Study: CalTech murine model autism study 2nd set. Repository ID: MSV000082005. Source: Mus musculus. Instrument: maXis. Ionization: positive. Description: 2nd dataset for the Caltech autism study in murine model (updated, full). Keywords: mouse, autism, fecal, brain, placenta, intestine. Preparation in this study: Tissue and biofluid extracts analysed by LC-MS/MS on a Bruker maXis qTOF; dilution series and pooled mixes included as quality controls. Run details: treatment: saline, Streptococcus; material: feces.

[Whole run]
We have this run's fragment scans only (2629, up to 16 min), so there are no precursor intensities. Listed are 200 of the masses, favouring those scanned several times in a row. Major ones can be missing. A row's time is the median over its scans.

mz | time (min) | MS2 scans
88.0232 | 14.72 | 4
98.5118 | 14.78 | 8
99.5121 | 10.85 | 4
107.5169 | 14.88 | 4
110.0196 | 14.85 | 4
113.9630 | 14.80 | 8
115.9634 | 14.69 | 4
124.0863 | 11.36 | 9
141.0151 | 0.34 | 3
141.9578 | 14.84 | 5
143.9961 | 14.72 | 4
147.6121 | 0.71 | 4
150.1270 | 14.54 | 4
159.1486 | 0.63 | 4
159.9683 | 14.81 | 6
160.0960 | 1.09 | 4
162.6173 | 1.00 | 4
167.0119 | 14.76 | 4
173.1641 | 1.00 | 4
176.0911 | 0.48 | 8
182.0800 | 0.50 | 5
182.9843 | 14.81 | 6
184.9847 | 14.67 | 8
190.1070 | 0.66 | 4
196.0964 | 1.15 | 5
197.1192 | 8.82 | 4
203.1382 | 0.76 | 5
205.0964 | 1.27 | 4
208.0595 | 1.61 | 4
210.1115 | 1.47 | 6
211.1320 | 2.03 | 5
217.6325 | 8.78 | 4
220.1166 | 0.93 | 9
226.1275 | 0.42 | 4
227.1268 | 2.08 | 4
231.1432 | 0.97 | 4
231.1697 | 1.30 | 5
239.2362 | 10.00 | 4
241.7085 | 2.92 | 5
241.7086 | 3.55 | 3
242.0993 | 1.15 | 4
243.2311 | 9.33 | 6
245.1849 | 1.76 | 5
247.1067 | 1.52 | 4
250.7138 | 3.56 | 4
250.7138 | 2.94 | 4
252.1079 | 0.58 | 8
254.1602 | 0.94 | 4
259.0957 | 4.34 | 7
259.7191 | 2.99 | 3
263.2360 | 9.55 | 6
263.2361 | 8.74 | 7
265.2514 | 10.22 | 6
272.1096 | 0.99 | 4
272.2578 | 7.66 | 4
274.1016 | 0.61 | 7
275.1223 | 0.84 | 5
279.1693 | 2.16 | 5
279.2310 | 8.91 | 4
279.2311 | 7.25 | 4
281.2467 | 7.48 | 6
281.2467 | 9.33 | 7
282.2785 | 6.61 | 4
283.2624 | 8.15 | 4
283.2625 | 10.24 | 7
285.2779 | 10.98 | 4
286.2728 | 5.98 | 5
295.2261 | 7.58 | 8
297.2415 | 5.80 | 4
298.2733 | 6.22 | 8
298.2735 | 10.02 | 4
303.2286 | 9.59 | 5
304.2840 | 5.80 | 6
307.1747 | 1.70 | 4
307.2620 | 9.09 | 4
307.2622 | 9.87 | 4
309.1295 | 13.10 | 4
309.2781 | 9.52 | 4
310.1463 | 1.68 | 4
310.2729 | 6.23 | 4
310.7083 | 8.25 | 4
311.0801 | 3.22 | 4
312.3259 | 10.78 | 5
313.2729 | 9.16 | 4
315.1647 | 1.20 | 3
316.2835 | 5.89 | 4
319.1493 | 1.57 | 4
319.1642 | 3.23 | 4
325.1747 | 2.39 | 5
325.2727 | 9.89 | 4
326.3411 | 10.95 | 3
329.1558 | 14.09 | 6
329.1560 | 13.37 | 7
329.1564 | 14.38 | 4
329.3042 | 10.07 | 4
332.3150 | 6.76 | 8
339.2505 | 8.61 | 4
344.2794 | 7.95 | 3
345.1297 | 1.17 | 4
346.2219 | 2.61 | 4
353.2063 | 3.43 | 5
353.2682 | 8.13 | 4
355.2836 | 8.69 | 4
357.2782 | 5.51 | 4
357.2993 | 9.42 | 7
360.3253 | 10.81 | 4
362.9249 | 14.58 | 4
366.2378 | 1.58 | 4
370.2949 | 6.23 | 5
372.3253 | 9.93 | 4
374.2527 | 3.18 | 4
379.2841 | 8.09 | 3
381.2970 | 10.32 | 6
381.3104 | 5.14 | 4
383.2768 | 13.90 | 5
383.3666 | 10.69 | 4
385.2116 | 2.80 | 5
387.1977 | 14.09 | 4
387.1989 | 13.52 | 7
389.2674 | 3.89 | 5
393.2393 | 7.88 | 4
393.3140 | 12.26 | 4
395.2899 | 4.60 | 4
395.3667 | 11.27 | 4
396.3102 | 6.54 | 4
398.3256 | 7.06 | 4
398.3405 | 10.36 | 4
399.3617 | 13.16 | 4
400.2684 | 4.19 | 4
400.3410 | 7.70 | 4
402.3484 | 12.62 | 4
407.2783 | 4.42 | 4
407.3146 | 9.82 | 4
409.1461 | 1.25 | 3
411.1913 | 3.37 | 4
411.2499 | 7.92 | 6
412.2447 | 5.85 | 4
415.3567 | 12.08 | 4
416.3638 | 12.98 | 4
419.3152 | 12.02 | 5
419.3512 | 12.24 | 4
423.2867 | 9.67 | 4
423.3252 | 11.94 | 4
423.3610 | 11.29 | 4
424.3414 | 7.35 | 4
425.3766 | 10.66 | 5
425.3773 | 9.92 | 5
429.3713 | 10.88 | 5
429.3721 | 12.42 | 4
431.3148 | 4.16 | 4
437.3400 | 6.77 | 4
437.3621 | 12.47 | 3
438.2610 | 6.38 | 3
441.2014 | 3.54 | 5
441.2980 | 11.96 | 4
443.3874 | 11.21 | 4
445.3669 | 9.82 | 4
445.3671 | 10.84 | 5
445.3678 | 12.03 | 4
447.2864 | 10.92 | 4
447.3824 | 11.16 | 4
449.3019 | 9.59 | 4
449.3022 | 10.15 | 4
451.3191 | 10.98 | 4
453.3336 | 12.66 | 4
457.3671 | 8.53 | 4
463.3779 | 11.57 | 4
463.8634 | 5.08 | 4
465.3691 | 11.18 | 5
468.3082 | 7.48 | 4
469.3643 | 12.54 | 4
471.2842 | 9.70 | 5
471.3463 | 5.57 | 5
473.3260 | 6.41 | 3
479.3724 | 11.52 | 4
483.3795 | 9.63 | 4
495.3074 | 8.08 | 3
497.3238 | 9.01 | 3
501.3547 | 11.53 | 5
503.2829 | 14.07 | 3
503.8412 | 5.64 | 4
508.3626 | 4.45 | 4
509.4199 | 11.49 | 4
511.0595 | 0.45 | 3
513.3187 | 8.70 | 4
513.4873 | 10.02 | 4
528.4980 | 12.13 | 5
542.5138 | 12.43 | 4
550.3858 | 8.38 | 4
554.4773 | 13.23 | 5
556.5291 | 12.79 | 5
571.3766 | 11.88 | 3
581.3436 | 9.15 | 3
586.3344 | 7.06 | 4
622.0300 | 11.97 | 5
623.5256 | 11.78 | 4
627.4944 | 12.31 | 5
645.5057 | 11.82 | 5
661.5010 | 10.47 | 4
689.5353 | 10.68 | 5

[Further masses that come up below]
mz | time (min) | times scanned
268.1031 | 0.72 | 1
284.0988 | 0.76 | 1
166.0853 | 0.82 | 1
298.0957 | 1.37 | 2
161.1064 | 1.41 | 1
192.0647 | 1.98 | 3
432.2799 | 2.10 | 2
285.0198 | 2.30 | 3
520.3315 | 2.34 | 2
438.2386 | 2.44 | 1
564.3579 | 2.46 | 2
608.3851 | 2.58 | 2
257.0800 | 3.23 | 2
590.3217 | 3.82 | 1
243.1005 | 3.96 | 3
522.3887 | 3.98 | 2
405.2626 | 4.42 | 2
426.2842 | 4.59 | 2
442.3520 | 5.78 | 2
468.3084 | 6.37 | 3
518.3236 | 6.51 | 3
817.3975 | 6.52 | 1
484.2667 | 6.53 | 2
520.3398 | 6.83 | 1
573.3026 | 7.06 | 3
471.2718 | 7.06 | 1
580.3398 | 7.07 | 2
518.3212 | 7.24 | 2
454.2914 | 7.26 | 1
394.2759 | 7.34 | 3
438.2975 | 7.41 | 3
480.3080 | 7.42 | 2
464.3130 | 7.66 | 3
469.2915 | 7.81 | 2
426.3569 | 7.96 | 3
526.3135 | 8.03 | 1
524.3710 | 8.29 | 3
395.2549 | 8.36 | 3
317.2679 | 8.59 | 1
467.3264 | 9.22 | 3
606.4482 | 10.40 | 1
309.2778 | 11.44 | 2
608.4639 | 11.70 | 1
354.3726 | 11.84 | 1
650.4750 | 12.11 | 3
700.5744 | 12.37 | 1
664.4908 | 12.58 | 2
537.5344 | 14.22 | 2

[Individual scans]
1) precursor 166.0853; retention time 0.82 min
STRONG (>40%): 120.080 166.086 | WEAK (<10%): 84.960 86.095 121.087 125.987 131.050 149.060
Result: Likely Phenylalanine, NC(Cc1ccccc1)C(=O)O (C9H11NO2, [M+H]+). A better scan would help confirm this. Estimated probability 0.80.
Fragment ions: 166.086 precursor | 149.060 C9H9O2+ (NH3 lost) | 131.050 C9H7O+ (H2O + NH3 lost) | 120.080 C8H10N+ phenylalanine immonium
Possible structures for C9H11NO2 [M+H]+ (probability): Phenylalanine, NC(Cc1ccccc1)C(=O)O: 0.80 | none of these: 0.20

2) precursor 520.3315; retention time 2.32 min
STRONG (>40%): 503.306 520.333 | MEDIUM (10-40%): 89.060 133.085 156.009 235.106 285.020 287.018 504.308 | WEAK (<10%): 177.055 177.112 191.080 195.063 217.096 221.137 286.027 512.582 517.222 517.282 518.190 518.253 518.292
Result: C22H46O12, seen as [M+NH4]+; assigned to undecaethylene glycol, OCCOCCOCCOCCOCCOCCOCCOCCOCCOCCOCCO. Estimated probability 0.99. Class: Organooxygen compounds.
Fragment ions: 520.333 precursor | 503.306 C22H47O12+ (NH3 lost) | 221.137 C10H21O5+ from *CCOCCOCCOCCOCCO | 177.112 C8H17O4+ from *CCOCCOCCOCCO | 177.055 C10H9O3+ | 133.085 C6H13O3+ from *CCOCCOCCO | 89.060 C4H9O2+ from *CCOCCO
Possible structures for C22H46O12 [M+NH4]+ (probability): undecaethylene glycol, OCCOCCOCCOCCOCCOCCOCCOCCOCCOCCOCCO: 0.99 | none of these: 0.01

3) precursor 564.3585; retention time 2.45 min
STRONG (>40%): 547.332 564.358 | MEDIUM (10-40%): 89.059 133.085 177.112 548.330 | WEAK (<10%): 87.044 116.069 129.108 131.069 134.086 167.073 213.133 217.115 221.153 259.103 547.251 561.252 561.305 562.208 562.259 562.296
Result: Likely dodecaethylene glycol, OCCOCCOCCOCCOCCOCCOCCOCCOCCOCCOCCOCCO (C24H50O13, [M+NH4]+). Estimated probability 0.83.
Fragment ions: 564.358 precursor | 547.332 C24H51O13+ (NH3 lost) | 221.153 C14H21O2+ | 177.112 C8H17O4+ from *CCOCCOCCOCCO | 133.085 C6H13O3+ from *CCOCCOCCO | 89.059 C4H9O2+ from *CCOCCO | 87.044 C4H7O2+
Possible structures for C24H50O13 [M+NH4]+ (probability): dodecaethylene glycol, OCCOCCOCCOCCOCCOCCOCCOCCOCCOCCOCCOCCO: 0.83 | none of these: 0.17

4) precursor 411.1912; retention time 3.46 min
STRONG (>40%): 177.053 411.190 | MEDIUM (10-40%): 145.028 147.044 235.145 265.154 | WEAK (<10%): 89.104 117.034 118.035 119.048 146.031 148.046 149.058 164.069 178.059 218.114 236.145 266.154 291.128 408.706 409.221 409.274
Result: Likely COc1cc(C=CC(=O)NCCCCNC(=O)C=Cc2ccc(O)cc2)ccc1O (C23H26N2O5, [M+H]+). Estimated probability 0.71. Class: Cinnamic acids and derivatives.
Fragment ions: 411.190 precursor | 265.154 C14H21N2O3+ | 177.053 C10H9O3+ feruloyl acylium | 147.044 C9H7O2+ coumaroyl acylium | 145.028 C9H5O2+
Possible structures for C23H26N2O5 [M+H]+ (probability): COc1cc(C=CC(=O)NCCCCNC(=O)C=Cc2ccc(O)cc2)ccc1O: 0.71 | Coumaroyl feruloylputrescine, COc1cc(C=CC(=O)N(CCCCN)C(=O)C=Cc2ccc(O)cc2)ccc1O: 0.04 | none of these: 0.25

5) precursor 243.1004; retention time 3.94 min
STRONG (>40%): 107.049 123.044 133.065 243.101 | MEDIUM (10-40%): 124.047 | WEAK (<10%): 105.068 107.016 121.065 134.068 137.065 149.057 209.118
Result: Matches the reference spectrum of Equol. Formula C15H14O3, ion [M+H]+, structure c12ccc(O)cc1OCC(c1ccc(O)cc1)C2. Belongs to Isoflavonoids.
Fragment ions: 243.101 precursor | 133.065 C9H9O+ | 123.044 C7H7O2+ | 121.065 C8H9O+ | 107.049 C7H7O+ hydroxybenzyl

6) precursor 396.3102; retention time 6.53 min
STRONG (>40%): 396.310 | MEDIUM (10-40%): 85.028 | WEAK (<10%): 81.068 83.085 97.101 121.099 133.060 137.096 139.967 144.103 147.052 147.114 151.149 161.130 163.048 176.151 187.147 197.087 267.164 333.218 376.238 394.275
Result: acylcarnitine; CAR 16:2; C23H41NO4; [M+H]+.
Fragment ions: 396.310 precursor | 187.147 C14H19+ | 137.096 C9H13O+ | 97.101 C7H13+ | 85.028 C4H5O2+ | 83.085 C6H11+

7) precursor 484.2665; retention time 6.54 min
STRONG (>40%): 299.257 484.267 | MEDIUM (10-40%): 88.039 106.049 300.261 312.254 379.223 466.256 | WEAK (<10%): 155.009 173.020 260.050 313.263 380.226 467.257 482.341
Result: Tentatively the lipid LPS 15:0 (C21H42NO9P, [M+H]+). Estimated probability 0.54.
Fragment ions: 484.267 precursor | 466.256 C21H41NO8P+ (H2O lost) | 379.223 C18H36O6P+ | 312.254 C18H34NO3+ | 299.257 C18H35O3+ | 173.020 C3H10O6P+ | 155.009 C3H8O5P+ | 106.049 C3H8NO3+ | 88.039 C3H6NO2+

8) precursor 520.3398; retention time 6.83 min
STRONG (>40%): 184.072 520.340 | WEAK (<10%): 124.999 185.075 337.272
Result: Likely the lipid LPC 18:2 (C26H50NO7P, [M+H]+). Estimated probability 0.84.
Fragment ions: 520.340 precursor | 184.072 C5H15NO4P+ | 124.999 C2H6O4P+

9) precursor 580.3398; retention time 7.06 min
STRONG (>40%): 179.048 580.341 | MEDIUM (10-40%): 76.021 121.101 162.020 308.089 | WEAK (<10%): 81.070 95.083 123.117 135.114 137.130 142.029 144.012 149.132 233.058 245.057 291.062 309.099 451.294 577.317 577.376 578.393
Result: [M+H]+ of C30H49N3O6S; a weak lead is CC(C)=CCCC(C)=CCCC(C)=CCCC(C)=CCSCC(NC(=O)CCC(N)C(=O)O)C(=O)NCC(=O)O or something close to it. Estimated probability 0.61. Class: Carboxylic acids and derivatives.
Fragment ions: 580.341 precursor | 451.294 C28H39N2O3+ | 149.132 C11H17+ | 121.101 C9H13+ | 81.070 C6H9+ | 76.021 C2H6NS+

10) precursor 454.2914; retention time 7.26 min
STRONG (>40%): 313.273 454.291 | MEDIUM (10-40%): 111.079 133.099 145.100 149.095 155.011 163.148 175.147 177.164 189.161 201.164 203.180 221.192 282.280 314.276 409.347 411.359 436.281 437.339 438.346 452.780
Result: Level 3: LPE 16:0 | C21H44NO7P | [M+H]+.
Fragment ions: 454.291 precursor | 436.281 C21H43NO6P+ (H2O lost) | 313.273 C19H37O3+ | 201.164 C15H21+ | 177.164 C13H21+ | 175.147 C13H19+ | 163.148 C12H19+ | 149.095 C10H13O+ | 145.100 C11H13+

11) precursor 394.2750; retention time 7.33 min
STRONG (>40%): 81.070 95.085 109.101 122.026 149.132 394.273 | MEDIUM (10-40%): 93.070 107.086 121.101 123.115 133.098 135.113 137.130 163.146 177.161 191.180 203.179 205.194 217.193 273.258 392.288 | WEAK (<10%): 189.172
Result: [M+H]+ of C23H39NO2S; best candidate, uncertain: S-geranylgeranyl-cysteine, CC(C)=CCCC(C)=CCCC(C)=CCCC(C)=CCSCC(N)C(=O)O. Estimated probability 0.55. Class: Prenol lipids.
Fragment ions: 394.273 precursor | 217.193 C16H25+ | 205.194 C15H25+ | 203.179 C15H23+ | 149.132 C11H17+ | 122.026 C3H8NO2S+ | 121.101 C9H13+ | 109.101 C8H13+ | 107.086 C8H11+ | 95.085 C7H11+ | 93.070 C7H9+ | 81.070 C6H9+
Possible structures for C23H39NO2S [M+H]+ (probability): S-geranylgeranyl-cysteine, CC(C)=CCCC(C)=CCCC(C)=CCCC(C)=CCSCC(N)C(=O)O: 0.55 | CC(C)=CCCC(C)=CCC(C=C(C)CCC=C(C)C)SCC(N)C(=O)O: 0.06 | CC(C)=CCCC(C)=CCCC(C)=CCCC(C)=CCNC(CS)C(=O)O: 0.05 | CC(C)=CCCC(C)=CCCC(C)=CCCC(C)=CCOC(=O)C(N)CS: 0.03 | none of these: 0.31

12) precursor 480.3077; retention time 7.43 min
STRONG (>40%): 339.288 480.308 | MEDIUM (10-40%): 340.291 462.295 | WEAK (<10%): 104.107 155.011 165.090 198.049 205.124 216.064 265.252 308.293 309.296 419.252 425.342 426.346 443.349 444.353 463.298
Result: Fragments are those of a lysophosphatidylethanolamine. Mass fits LPE 18:1, C23H46NO7P, as [M+H]+.
Fragment ions: 480.308 precursor | 462.295 C23H45NO6P+ (H2O lost) | 419.252 C21H40O6P+ (C2H7NO lost) | 339.288 C21H39O3+ | 308.293 C20H38NO+ | 165.090 C10H13O2+

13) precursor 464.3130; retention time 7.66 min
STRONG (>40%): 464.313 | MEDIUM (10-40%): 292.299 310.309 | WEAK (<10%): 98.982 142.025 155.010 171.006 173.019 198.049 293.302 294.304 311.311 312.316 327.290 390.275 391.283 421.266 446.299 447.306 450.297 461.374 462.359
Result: Level 3: C23H46NO6P | [M+H]+ | LPE O-18:2 or isomer. Compound class: ether lysophosphatidylethanolamine.
Fragment ions: 464.313 precursor | 446.299 C23H45NO5P+ (H2O lost) | 390.275 C20H41NO4P+ (C3H6O2 lost) | 310.309 C20H40NO+ | 292.299 C20H38N+ | 173.019 C3H10O6P+ | 155.010 C3H8O5P+

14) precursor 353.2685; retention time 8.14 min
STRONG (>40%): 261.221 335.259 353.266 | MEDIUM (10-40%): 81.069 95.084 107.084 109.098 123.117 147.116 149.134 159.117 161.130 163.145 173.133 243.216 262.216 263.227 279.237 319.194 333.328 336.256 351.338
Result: Tentatively the lipid MG 18:3 (C21H36O4, [M+H]+).

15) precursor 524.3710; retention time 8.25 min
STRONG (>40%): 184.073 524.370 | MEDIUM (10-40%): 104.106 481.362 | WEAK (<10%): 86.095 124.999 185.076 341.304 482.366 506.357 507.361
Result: [M+H]+ of LPC 18:0, C26H54NO7P (rule-based lipid annotation). Branching and the place of the chain on the backbone are not determined.
Fragment ions: 524.370 precursor | 506.357 C26H53NO6P+ (H2O lost) | 481.362 C25H54O6P+ (HNCO lost) | 341.304 C21H41O3+ | 184.073 C5H15NO4P+ | 124.999 C2H6O4P+ | 104.106 C5H14NO+ | 86.095 C5H12N+

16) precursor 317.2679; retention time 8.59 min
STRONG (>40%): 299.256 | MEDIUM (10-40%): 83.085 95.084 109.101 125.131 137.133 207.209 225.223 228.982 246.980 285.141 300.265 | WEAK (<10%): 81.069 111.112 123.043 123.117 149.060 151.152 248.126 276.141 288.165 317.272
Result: Tentatively the lipid MG 15:0 (C18H36O4, [M+H]+). Estimated probability 0.58.
Fragment ions: 299.256 C18H35O3+ (H2O lost) | 125.131 C9H17+ | 123.117 C9H15+ | 109.101 C8H13+ | 95.084 C7H11+ | 83.085 C6H11+ | 81.069 C6H9+

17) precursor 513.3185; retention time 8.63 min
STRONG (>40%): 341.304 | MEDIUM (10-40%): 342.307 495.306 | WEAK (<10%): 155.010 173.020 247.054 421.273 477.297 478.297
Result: Likely the lipid LPG 18:0 (C24H49O9P, [M+H]+). Estimated probability 0.76.
Fragment ions: 495.306 C24H48O8P+ (H2O lost) | 477.297 C24H46O7P+ (2 H2O lost) | 341.304 C21H41O3+ | 155.010 C3H8O5P+

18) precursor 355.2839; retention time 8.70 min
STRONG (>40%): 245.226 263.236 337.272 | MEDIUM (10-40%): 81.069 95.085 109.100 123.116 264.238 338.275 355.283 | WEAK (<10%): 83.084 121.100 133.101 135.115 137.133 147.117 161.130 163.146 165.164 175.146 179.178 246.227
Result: MG 18:2, C21H38O4, [M+H]+ (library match). Compound class: monoacylglycerol.
Fragment ions: 355.283 precursor | 337.272 C21H37O3+ (H2O lost) | 263.236 C18H31O+ (C3H8O3 lost) | 245.226 C18H29+ | 179.178 C13H23+ | 147.117 C11H15+ | 137.133 C10H17+ | 135.115 C10H15+ | 133.101 C10H13+ | 123.116 C9H15+ | 121.100 C9H13+ | 109.100 C8H13+ | 95.085 C7H11+ | 81.069 C6H9+

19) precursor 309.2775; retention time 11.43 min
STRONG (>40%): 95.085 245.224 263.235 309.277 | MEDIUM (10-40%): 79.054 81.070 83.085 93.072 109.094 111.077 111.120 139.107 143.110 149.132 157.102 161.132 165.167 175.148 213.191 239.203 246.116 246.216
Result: Likely the lipid FA 18:2 ethyl ester (C20H36O2, [M+H]+).

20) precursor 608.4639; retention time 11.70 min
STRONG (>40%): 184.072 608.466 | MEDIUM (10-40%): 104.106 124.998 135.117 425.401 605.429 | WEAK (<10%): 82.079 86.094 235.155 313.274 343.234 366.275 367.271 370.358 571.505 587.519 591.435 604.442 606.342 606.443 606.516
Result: Fragments are those of a lysophosphatidylcholine. Mass fits LPC 24:0, C32H66NO7P, as [M+H]+.
Fragment ions: 608.466 precursor | 591.435 C32H64O7P+ (NH3 lost) | 425.401 C30H51N+• | 366.275 C18H41NO4P+ | 313.274 C19H37O3+ | 235.155 C14H21NO2+• | 184.072 C5H15NO4P+ | 135.117 C10H15+ | 104.106 C5H14NO+

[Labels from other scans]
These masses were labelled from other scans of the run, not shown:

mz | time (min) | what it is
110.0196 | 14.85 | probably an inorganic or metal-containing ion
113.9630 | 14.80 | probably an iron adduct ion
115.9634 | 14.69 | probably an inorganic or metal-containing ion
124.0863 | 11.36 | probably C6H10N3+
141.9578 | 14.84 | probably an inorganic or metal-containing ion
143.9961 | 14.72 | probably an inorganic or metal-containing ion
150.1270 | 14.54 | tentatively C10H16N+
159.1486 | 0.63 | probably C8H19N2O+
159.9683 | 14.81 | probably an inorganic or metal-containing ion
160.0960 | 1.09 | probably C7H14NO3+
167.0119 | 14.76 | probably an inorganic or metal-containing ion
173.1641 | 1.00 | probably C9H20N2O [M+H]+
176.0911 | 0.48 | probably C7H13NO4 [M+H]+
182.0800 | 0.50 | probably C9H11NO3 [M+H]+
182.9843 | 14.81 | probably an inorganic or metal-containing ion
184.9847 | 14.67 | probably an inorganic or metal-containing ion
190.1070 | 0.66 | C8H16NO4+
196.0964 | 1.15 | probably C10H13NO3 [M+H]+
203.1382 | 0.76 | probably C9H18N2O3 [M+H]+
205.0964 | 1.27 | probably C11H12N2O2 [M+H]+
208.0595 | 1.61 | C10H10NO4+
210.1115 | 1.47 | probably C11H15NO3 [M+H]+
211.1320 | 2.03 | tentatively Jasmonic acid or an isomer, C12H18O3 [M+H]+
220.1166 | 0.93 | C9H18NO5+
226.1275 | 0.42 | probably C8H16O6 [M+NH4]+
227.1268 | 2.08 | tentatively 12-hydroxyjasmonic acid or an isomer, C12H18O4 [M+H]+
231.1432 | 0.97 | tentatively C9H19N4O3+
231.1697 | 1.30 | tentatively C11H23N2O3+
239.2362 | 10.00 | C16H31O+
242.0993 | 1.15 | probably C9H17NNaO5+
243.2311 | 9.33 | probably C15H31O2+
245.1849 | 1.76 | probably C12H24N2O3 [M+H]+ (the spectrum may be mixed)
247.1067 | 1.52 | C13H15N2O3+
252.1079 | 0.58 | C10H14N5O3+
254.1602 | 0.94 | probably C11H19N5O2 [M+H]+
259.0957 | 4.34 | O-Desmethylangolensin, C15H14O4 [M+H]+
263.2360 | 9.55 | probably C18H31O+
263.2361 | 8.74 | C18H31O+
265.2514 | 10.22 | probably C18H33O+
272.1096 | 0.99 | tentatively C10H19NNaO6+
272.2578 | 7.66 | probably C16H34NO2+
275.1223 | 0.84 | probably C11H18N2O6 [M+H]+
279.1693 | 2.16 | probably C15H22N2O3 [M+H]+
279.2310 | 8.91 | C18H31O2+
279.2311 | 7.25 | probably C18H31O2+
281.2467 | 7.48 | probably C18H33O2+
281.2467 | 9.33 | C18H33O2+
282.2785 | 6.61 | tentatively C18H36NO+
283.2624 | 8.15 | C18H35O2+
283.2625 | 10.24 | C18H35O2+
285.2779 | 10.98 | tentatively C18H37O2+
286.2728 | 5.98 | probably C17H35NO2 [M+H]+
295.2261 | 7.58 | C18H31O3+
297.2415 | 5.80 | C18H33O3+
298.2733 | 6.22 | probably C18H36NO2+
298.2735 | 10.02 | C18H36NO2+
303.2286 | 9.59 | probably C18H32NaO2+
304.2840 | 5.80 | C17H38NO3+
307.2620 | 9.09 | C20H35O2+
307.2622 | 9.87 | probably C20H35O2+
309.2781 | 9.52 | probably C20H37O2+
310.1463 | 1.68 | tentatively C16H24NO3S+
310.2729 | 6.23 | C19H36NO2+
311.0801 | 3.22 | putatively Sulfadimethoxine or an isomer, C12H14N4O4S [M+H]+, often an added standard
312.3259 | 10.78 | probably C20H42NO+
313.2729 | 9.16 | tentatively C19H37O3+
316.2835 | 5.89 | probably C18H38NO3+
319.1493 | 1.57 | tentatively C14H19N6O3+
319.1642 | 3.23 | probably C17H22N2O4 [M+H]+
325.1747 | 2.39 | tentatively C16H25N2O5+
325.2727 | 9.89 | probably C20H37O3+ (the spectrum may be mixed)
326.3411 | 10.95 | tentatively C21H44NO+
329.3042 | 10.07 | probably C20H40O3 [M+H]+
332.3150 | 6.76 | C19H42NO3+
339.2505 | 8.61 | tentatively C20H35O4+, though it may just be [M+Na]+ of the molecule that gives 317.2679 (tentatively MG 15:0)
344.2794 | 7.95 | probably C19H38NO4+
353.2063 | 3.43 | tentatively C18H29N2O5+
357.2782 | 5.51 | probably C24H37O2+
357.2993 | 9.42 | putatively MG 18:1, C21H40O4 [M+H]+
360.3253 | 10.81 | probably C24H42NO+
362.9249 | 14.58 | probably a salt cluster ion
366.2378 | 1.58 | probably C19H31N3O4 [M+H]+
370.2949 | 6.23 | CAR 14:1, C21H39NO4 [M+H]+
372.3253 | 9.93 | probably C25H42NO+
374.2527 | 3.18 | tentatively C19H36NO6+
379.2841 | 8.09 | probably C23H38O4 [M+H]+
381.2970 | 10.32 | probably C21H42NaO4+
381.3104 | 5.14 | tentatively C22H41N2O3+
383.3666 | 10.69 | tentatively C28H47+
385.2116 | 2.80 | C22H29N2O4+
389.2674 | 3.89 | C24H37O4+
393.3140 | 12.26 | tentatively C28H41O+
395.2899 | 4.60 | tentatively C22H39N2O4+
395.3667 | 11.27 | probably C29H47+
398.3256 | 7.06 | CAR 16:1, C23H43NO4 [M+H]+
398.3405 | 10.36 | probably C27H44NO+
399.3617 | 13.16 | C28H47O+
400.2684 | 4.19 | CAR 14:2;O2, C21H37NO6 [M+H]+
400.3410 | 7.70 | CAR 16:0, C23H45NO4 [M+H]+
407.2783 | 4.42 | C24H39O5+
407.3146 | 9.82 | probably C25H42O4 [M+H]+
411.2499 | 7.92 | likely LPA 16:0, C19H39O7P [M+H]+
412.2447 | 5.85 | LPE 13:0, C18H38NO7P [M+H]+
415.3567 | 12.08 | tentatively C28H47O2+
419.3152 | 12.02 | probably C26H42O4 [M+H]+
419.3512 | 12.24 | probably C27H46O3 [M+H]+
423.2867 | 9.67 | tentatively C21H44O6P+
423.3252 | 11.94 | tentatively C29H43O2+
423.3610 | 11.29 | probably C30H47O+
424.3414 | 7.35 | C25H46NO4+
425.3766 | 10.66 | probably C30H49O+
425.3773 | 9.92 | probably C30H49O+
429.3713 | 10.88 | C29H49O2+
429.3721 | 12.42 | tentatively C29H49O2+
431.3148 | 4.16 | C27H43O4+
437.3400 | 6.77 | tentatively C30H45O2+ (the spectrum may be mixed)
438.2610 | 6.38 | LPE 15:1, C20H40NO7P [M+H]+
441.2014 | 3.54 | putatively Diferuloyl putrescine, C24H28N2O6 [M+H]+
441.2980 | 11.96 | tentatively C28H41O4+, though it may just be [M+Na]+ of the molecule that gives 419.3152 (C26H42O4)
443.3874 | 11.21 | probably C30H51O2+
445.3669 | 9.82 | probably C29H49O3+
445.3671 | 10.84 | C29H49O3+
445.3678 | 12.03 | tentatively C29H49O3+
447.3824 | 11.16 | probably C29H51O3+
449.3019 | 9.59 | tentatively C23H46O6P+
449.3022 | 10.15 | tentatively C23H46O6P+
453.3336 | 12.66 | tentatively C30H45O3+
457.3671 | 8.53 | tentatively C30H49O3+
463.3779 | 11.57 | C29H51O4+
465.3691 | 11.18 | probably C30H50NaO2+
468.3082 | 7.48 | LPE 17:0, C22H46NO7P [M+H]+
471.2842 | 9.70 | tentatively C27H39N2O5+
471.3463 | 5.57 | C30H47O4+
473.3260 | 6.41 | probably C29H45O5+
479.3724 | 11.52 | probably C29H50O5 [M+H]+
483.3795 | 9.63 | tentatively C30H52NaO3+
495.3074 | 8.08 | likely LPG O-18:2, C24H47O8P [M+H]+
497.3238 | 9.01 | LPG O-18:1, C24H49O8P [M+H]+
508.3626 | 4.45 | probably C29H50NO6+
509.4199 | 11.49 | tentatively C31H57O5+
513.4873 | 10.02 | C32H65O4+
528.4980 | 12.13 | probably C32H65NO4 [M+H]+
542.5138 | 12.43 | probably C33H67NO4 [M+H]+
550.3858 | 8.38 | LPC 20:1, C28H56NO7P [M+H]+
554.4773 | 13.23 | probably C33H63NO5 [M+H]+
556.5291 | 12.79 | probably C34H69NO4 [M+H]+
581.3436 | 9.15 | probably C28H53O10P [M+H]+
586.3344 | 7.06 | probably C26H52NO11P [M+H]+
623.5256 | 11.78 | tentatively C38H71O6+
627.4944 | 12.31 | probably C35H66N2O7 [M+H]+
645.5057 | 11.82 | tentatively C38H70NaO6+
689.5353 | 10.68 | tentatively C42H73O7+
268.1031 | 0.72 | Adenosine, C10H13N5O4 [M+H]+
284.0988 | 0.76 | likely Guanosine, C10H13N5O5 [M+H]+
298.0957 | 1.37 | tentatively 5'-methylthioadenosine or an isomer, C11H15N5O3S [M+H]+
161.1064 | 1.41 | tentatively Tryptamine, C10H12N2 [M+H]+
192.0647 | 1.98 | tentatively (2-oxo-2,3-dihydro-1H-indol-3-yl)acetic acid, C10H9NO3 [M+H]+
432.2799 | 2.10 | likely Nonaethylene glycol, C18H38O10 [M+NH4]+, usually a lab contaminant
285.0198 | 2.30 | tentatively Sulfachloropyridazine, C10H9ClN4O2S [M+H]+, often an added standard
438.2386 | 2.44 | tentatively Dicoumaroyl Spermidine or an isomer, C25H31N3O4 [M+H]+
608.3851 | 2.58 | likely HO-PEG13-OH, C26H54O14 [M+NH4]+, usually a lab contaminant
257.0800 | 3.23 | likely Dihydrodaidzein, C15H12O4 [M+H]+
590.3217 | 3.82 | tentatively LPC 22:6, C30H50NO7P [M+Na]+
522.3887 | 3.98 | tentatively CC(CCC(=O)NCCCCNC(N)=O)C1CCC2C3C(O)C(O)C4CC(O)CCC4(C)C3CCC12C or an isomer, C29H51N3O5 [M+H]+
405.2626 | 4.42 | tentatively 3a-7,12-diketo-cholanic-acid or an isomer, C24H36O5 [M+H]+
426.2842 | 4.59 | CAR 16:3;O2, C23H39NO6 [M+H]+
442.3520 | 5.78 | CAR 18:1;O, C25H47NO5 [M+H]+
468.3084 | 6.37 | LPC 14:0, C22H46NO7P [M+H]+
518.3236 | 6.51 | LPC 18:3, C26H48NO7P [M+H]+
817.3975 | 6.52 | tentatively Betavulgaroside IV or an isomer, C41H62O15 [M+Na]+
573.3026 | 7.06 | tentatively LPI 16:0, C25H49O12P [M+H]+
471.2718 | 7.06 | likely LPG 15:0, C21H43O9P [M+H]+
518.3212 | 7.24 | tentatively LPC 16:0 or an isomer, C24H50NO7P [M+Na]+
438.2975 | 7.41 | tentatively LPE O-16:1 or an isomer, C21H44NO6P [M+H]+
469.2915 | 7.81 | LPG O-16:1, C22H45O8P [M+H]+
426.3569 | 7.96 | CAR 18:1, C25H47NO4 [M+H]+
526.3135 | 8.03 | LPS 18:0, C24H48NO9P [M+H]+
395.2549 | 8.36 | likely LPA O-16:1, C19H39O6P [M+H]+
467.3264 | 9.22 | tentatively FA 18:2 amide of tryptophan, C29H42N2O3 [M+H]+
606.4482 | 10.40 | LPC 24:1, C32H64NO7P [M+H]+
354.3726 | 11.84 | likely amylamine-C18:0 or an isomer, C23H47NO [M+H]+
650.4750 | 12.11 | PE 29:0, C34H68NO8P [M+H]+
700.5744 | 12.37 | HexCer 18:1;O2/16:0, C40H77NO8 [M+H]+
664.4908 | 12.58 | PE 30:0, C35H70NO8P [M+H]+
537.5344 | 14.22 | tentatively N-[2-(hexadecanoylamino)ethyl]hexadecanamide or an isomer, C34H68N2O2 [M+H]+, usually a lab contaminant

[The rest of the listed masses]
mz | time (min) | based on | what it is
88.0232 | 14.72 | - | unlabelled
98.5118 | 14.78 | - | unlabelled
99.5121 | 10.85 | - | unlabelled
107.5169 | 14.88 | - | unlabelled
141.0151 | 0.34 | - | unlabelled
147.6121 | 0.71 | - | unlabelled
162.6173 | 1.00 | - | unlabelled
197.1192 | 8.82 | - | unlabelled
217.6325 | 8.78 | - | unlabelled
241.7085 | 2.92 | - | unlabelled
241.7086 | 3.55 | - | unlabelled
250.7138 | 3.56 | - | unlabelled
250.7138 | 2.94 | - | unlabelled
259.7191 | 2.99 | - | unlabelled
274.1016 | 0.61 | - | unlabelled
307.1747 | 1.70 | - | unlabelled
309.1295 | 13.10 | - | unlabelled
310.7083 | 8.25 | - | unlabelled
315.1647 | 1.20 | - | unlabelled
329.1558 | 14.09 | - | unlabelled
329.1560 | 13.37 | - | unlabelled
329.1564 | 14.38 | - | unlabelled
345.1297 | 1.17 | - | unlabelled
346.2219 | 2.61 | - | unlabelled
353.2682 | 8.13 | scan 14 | tentatively MG 18:3, C21H36O4 [M+H]+
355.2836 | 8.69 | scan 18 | putatively MG 18:2, C21H38O4 [M+H]+
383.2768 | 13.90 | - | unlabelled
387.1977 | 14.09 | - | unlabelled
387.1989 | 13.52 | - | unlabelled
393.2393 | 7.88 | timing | probably [M+H-H2O]+ of the molecule that gives 411.2499 (likely LPA 16:0)
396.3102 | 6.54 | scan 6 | CAR 16:2, C23H41NO4 [M+H]+
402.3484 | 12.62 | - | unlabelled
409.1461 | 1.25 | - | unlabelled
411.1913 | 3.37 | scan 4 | likely COc1cc(C=CC(=O)NCCCCNC(=O)C=Cc2ccc(O)cc2)ccc1O, C23H26N2O5 [M+H]+
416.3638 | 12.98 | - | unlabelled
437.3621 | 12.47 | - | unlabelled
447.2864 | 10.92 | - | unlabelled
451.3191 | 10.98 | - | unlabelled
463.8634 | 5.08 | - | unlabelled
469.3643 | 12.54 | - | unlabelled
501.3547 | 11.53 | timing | probably [M+Na]+ of the molecule that gives 479.3724 (C29H50O5)
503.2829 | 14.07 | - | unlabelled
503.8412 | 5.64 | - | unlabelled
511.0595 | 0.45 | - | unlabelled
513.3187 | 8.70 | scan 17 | likely LPG 18:0, C24H49O9P [M+H]+
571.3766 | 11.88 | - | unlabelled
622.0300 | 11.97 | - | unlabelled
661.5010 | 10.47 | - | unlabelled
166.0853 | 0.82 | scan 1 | likely Phenylalanine, C9H11NO2 [M+H]+
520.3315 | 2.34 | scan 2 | undecaethylene glycol, C22H46O12 [M+NH4]+, usually a lab contaminant
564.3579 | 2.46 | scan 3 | likely dodecaethylene glycol, C24H50O13 [M+NH4]+, usually a lab contaminant
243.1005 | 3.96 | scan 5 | putatively Equol, C15H14O3 [M+H]+
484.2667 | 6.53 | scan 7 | tentatively LPS 15:0, C21H42NO9P [M+H]+
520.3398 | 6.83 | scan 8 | likely LPC 18:2, C26H50NO7P [M+H]+
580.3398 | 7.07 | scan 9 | tentatively CC(C)=CCCC(C)=CCCC(C)=CCCC(C)=CCSCC(NC(=O)CCC(N)C(=O)O)C(=O)NCC(=O)O or an isomer, C30H49N3O6S [M+H]+
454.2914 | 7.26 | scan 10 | LPE 16:0, C21H44NO7P [M+H]+
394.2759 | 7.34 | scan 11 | tentatively S-geranylgeranyl-cysteine, C23H39NO2S [M+H]+
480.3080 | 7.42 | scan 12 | LPE 18:1, C23H46NO7P [M+H]+
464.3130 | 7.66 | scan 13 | tentatively LPE O-18:2 or an isomer, C23H46NO6P [M+H]+
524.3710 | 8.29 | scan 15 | LPC 18:0, C26H54NO7P [M+H]+
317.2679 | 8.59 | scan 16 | tentatively MG 15:0, C18H36O4 [M+H]+
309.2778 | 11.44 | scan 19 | likely FA 18:2 ethyl ester, C20H36O2 [M+H]+
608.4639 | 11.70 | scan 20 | LPC 24:0, C32H66NO7P [M+H]+

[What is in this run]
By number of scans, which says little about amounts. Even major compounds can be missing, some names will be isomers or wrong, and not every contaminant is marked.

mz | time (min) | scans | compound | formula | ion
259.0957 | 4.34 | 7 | O-Desmethylangolensin | C15H14O4 | [M+H]+
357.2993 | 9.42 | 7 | putatively MG 18:1 | C21H40O4 | [M+H]+
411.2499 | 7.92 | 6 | likely LPA 16:0 | C19H39O7P | [M+H]+
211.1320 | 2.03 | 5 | tentatively Jasmonic acid or an isomer | C12H18O3 | [M+H]+
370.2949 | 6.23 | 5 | CAR 14:1 | C21H39NO4 | [M+H]+
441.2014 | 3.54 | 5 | putatively Diferuloyl putrescine | C24H28N2O6 | [M+H]+
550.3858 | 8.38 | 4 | LPC 20:1 | C28H56NO7P | [M+H]+
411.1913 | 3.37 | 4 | likely COc1cc(C=CC(=O)NCCCCNC(=O)C=Cc2ccc(O)cc2)ccc1O | C23H26N2O5 | [M+H]+
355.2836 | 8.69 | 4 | putatively MG 18:2 | C21H38O4 | [M+H]+
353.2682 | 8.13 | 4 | tentatively MG 18:3 | C21H36O4 | [M+H]+
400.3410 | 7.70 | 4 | CAR 16:0 | C23H45NO4 | [M+H]+
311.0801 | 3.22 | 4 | putatively Sulfadimethoxine or an isomer, often an added standard | C12H14N4O4S | [M+H]+
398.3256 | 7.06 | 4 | CAR 16:1 | C23H43NO4 | [M+H]+
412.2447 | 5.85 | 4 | LPE 13:0 | C18H38NO7P | [M+H]+
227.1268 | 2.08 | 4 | tentatively 12-hydroxyjasmonic acid or an isomer | C12H18O4 | [M+H]+
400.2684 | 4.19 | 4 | CAR 14:2;O2 | C21H37NO6 | [M+H]+
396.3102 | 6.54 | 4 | CAR 16:2 | C23H41NO4 | [M+H]+
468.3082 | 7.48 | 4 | LPE 17:0 | C22H46NO7P | [M+H]+
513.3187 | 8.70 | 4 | likely LPG 18:0 | C24H49O9P | [M+H]+
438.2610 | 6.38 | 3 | LPE 15:1 | C20H40NO7P | [M+H]+
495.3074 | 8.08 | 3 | likely LPG O-18:2 | C24H47O8P | [M+H]+
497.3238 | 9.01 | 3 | LPG O-18:1 | C24H49O8P | [M+H]+
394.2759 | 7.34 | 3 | tentatively S-geranylgeranyl-cysteine | C23H39NO2S | [M+H]+
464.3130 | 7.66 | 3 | tentatively LPE O-18:2 or an isomer | C23H46NO6P | [M+H]+
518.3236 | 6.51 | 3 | LPC 18:3 | C26H48NO7P | [M+H]+
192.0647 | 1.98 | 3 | tentatively (2-oxo-2,3-dihydro-1H-indol-3-yl)acetic acid | C10H9NO3 | [M+H]+
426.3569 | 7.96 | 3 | CAR 18:1 | C25H47NO4 | [M+H]+
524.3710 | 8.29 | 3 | LPC 18:0 | C26H54NO7P | [M+H]+
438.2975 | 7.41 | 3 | tentatively LPE O-16:1 or an isomer | C21H44NO6P | [M+H]+
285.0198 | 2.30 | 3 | tentatively Sulfachloropyridazine, often an added standard | C10H9ClN4O2S | [M+H]+
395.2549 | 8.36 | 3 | likely LPA O-16:1 | C19H39O6P | [M+H]+
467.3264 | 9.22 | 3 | tentatively FA 18:2 amide of tryptophan | C29H42N2O3 | [M+H]+
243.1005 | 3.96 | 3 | putatively Equol | C15H14O3 | [M+H]+
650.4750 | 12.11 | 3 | PE 29:0 | C34H68NO8P | [M+H]+
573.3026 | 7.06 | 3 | tentatively LPI 16:0 | C25H49O12P | [M+H]+
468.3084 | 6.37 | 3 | LPC 14:0 | C22H46NO7P | [M+H]+
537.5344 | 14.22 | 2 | tentatively N-[2-(hexadecanoylamino)ethyl]hexadecanamide or an isomer, usually a lab contaminant | C34H68N2O2 | [M+H]+
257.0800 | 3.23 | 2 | likely Dihydrodaidzein | C15H12O4 | [M+H]+
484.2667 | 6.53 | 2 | tentatively LPS 15:0 | C21H42NO9P | [M+H]+
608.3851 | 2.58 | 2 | likely HO-PEG13-OH, usually a lab contaminant | C26H54O14 | [M+NH4]+
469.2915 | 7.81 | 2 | LPG O-16:1 | C22H45O8P | [M+H]+
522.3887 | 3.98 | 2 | tentatively CC(CCC(=O)NCCCCNC(N)=O)C1CCC2C3C(O)C(O)C4CC(O)CCC4(C)C3CCC12C or an isomer | C29H51N3O5 | [M+H]+
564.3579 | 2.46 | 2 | likely dodecaethylene glycol, usually a lab contaminant | C24H50O13 | [M+NH4]+
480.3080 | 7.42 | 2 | LPE 18:1 | C23H46NO7P | [M+H]+
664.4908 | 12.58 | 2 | PE 30:0 | C35H70NO8P | [M+H]+
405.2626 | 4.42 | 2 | tentatively 3a-7,12-diketo-cholanic-acid or an isomer | C24H36O5 | [M+H]+
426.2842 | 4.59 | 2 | CAR 16:3;O2 | C23H39NO6 | [M+H]+
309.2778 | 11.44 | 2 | likely FA 18:2 ethyl ester | C20H36O2 | [M+H]+
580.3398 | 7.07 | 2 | tentatively CC(C)=CCCC(C)=CCCC(C)=CCCC(C)=CCSCC(NC(=O)CCC(N)C(=O)O)C(=O)NCC(=O)O or an isomer | C30H49N3O6S | [M+H]+
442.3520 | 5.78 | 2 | CAR 18:1;O | C25H47NO5 | [M+H]+
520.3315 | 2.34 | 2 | undecaethylene glycol, usually a lab contaminant | C22H46O12 | [M+NH4]+
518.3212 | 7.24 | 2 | tentatively LPC 16:0 or an isomer | C24H50NO7P | [M+Na]+
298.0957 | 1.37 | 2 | tentatively 5'-methylthioadenosine or an isomer | C11H15N5O3S | [M+H]+
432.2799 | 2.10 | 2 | likely Nonaethylene glycol, usually a lab contaminant | C18H38O10 | [M+NH4]+
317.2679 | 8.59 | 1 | tentatively MG 15:0 | C18H36O4 | [M+H]+
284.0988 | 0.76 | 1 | likely Guanosine | C10H13N5O5 | [M+H]+
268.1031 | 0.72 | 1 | Adenosine | C10H13N5O4 | [M+H]+
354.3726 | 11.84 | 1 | likely amylamine-C18:0 or an isomer | C23H47NO | [M+H]+
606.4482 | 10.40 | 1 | LPC 24:1 | C32H64NO7P | [M+H]+
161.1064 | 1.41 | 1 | tentatively Tryptamine | C10H12N2 | [M+H]+
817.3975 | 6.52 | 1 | tentatively Betavulgaroside IV or an isomer | C41H62O15 | [M+Na]+
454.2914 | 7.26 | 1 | LPE 16:0 | C21H44NO7P | [M+H]+
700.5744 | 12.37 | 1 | HexCer 18:1;O2/16:0 | C40H77NO8 | [M+H]+
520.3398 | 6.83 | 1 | likely LPC 18:2 | C26H50NO7P | [M+H]+
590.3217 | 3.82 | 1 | tentatively LPC 22:6 | C30H50NO7P | [M+Na]+
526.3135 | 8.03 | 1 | LPS 18:0 | C24H48NO9P | [M+H]+
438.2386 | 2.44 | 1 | tentatively Dicoumaroyl Spermidine or an isomer | C25H31N3O4 | [M+H]+
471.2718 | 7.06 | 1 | likely LPG 15:0 | C21H43O9P | [M+H]+
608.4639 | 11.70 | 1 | LPC 24:0 | C32H66NO7P | [M+H]+
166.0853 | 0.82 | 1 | likely Phenylalanine | C9H11NO2 | [M+H]+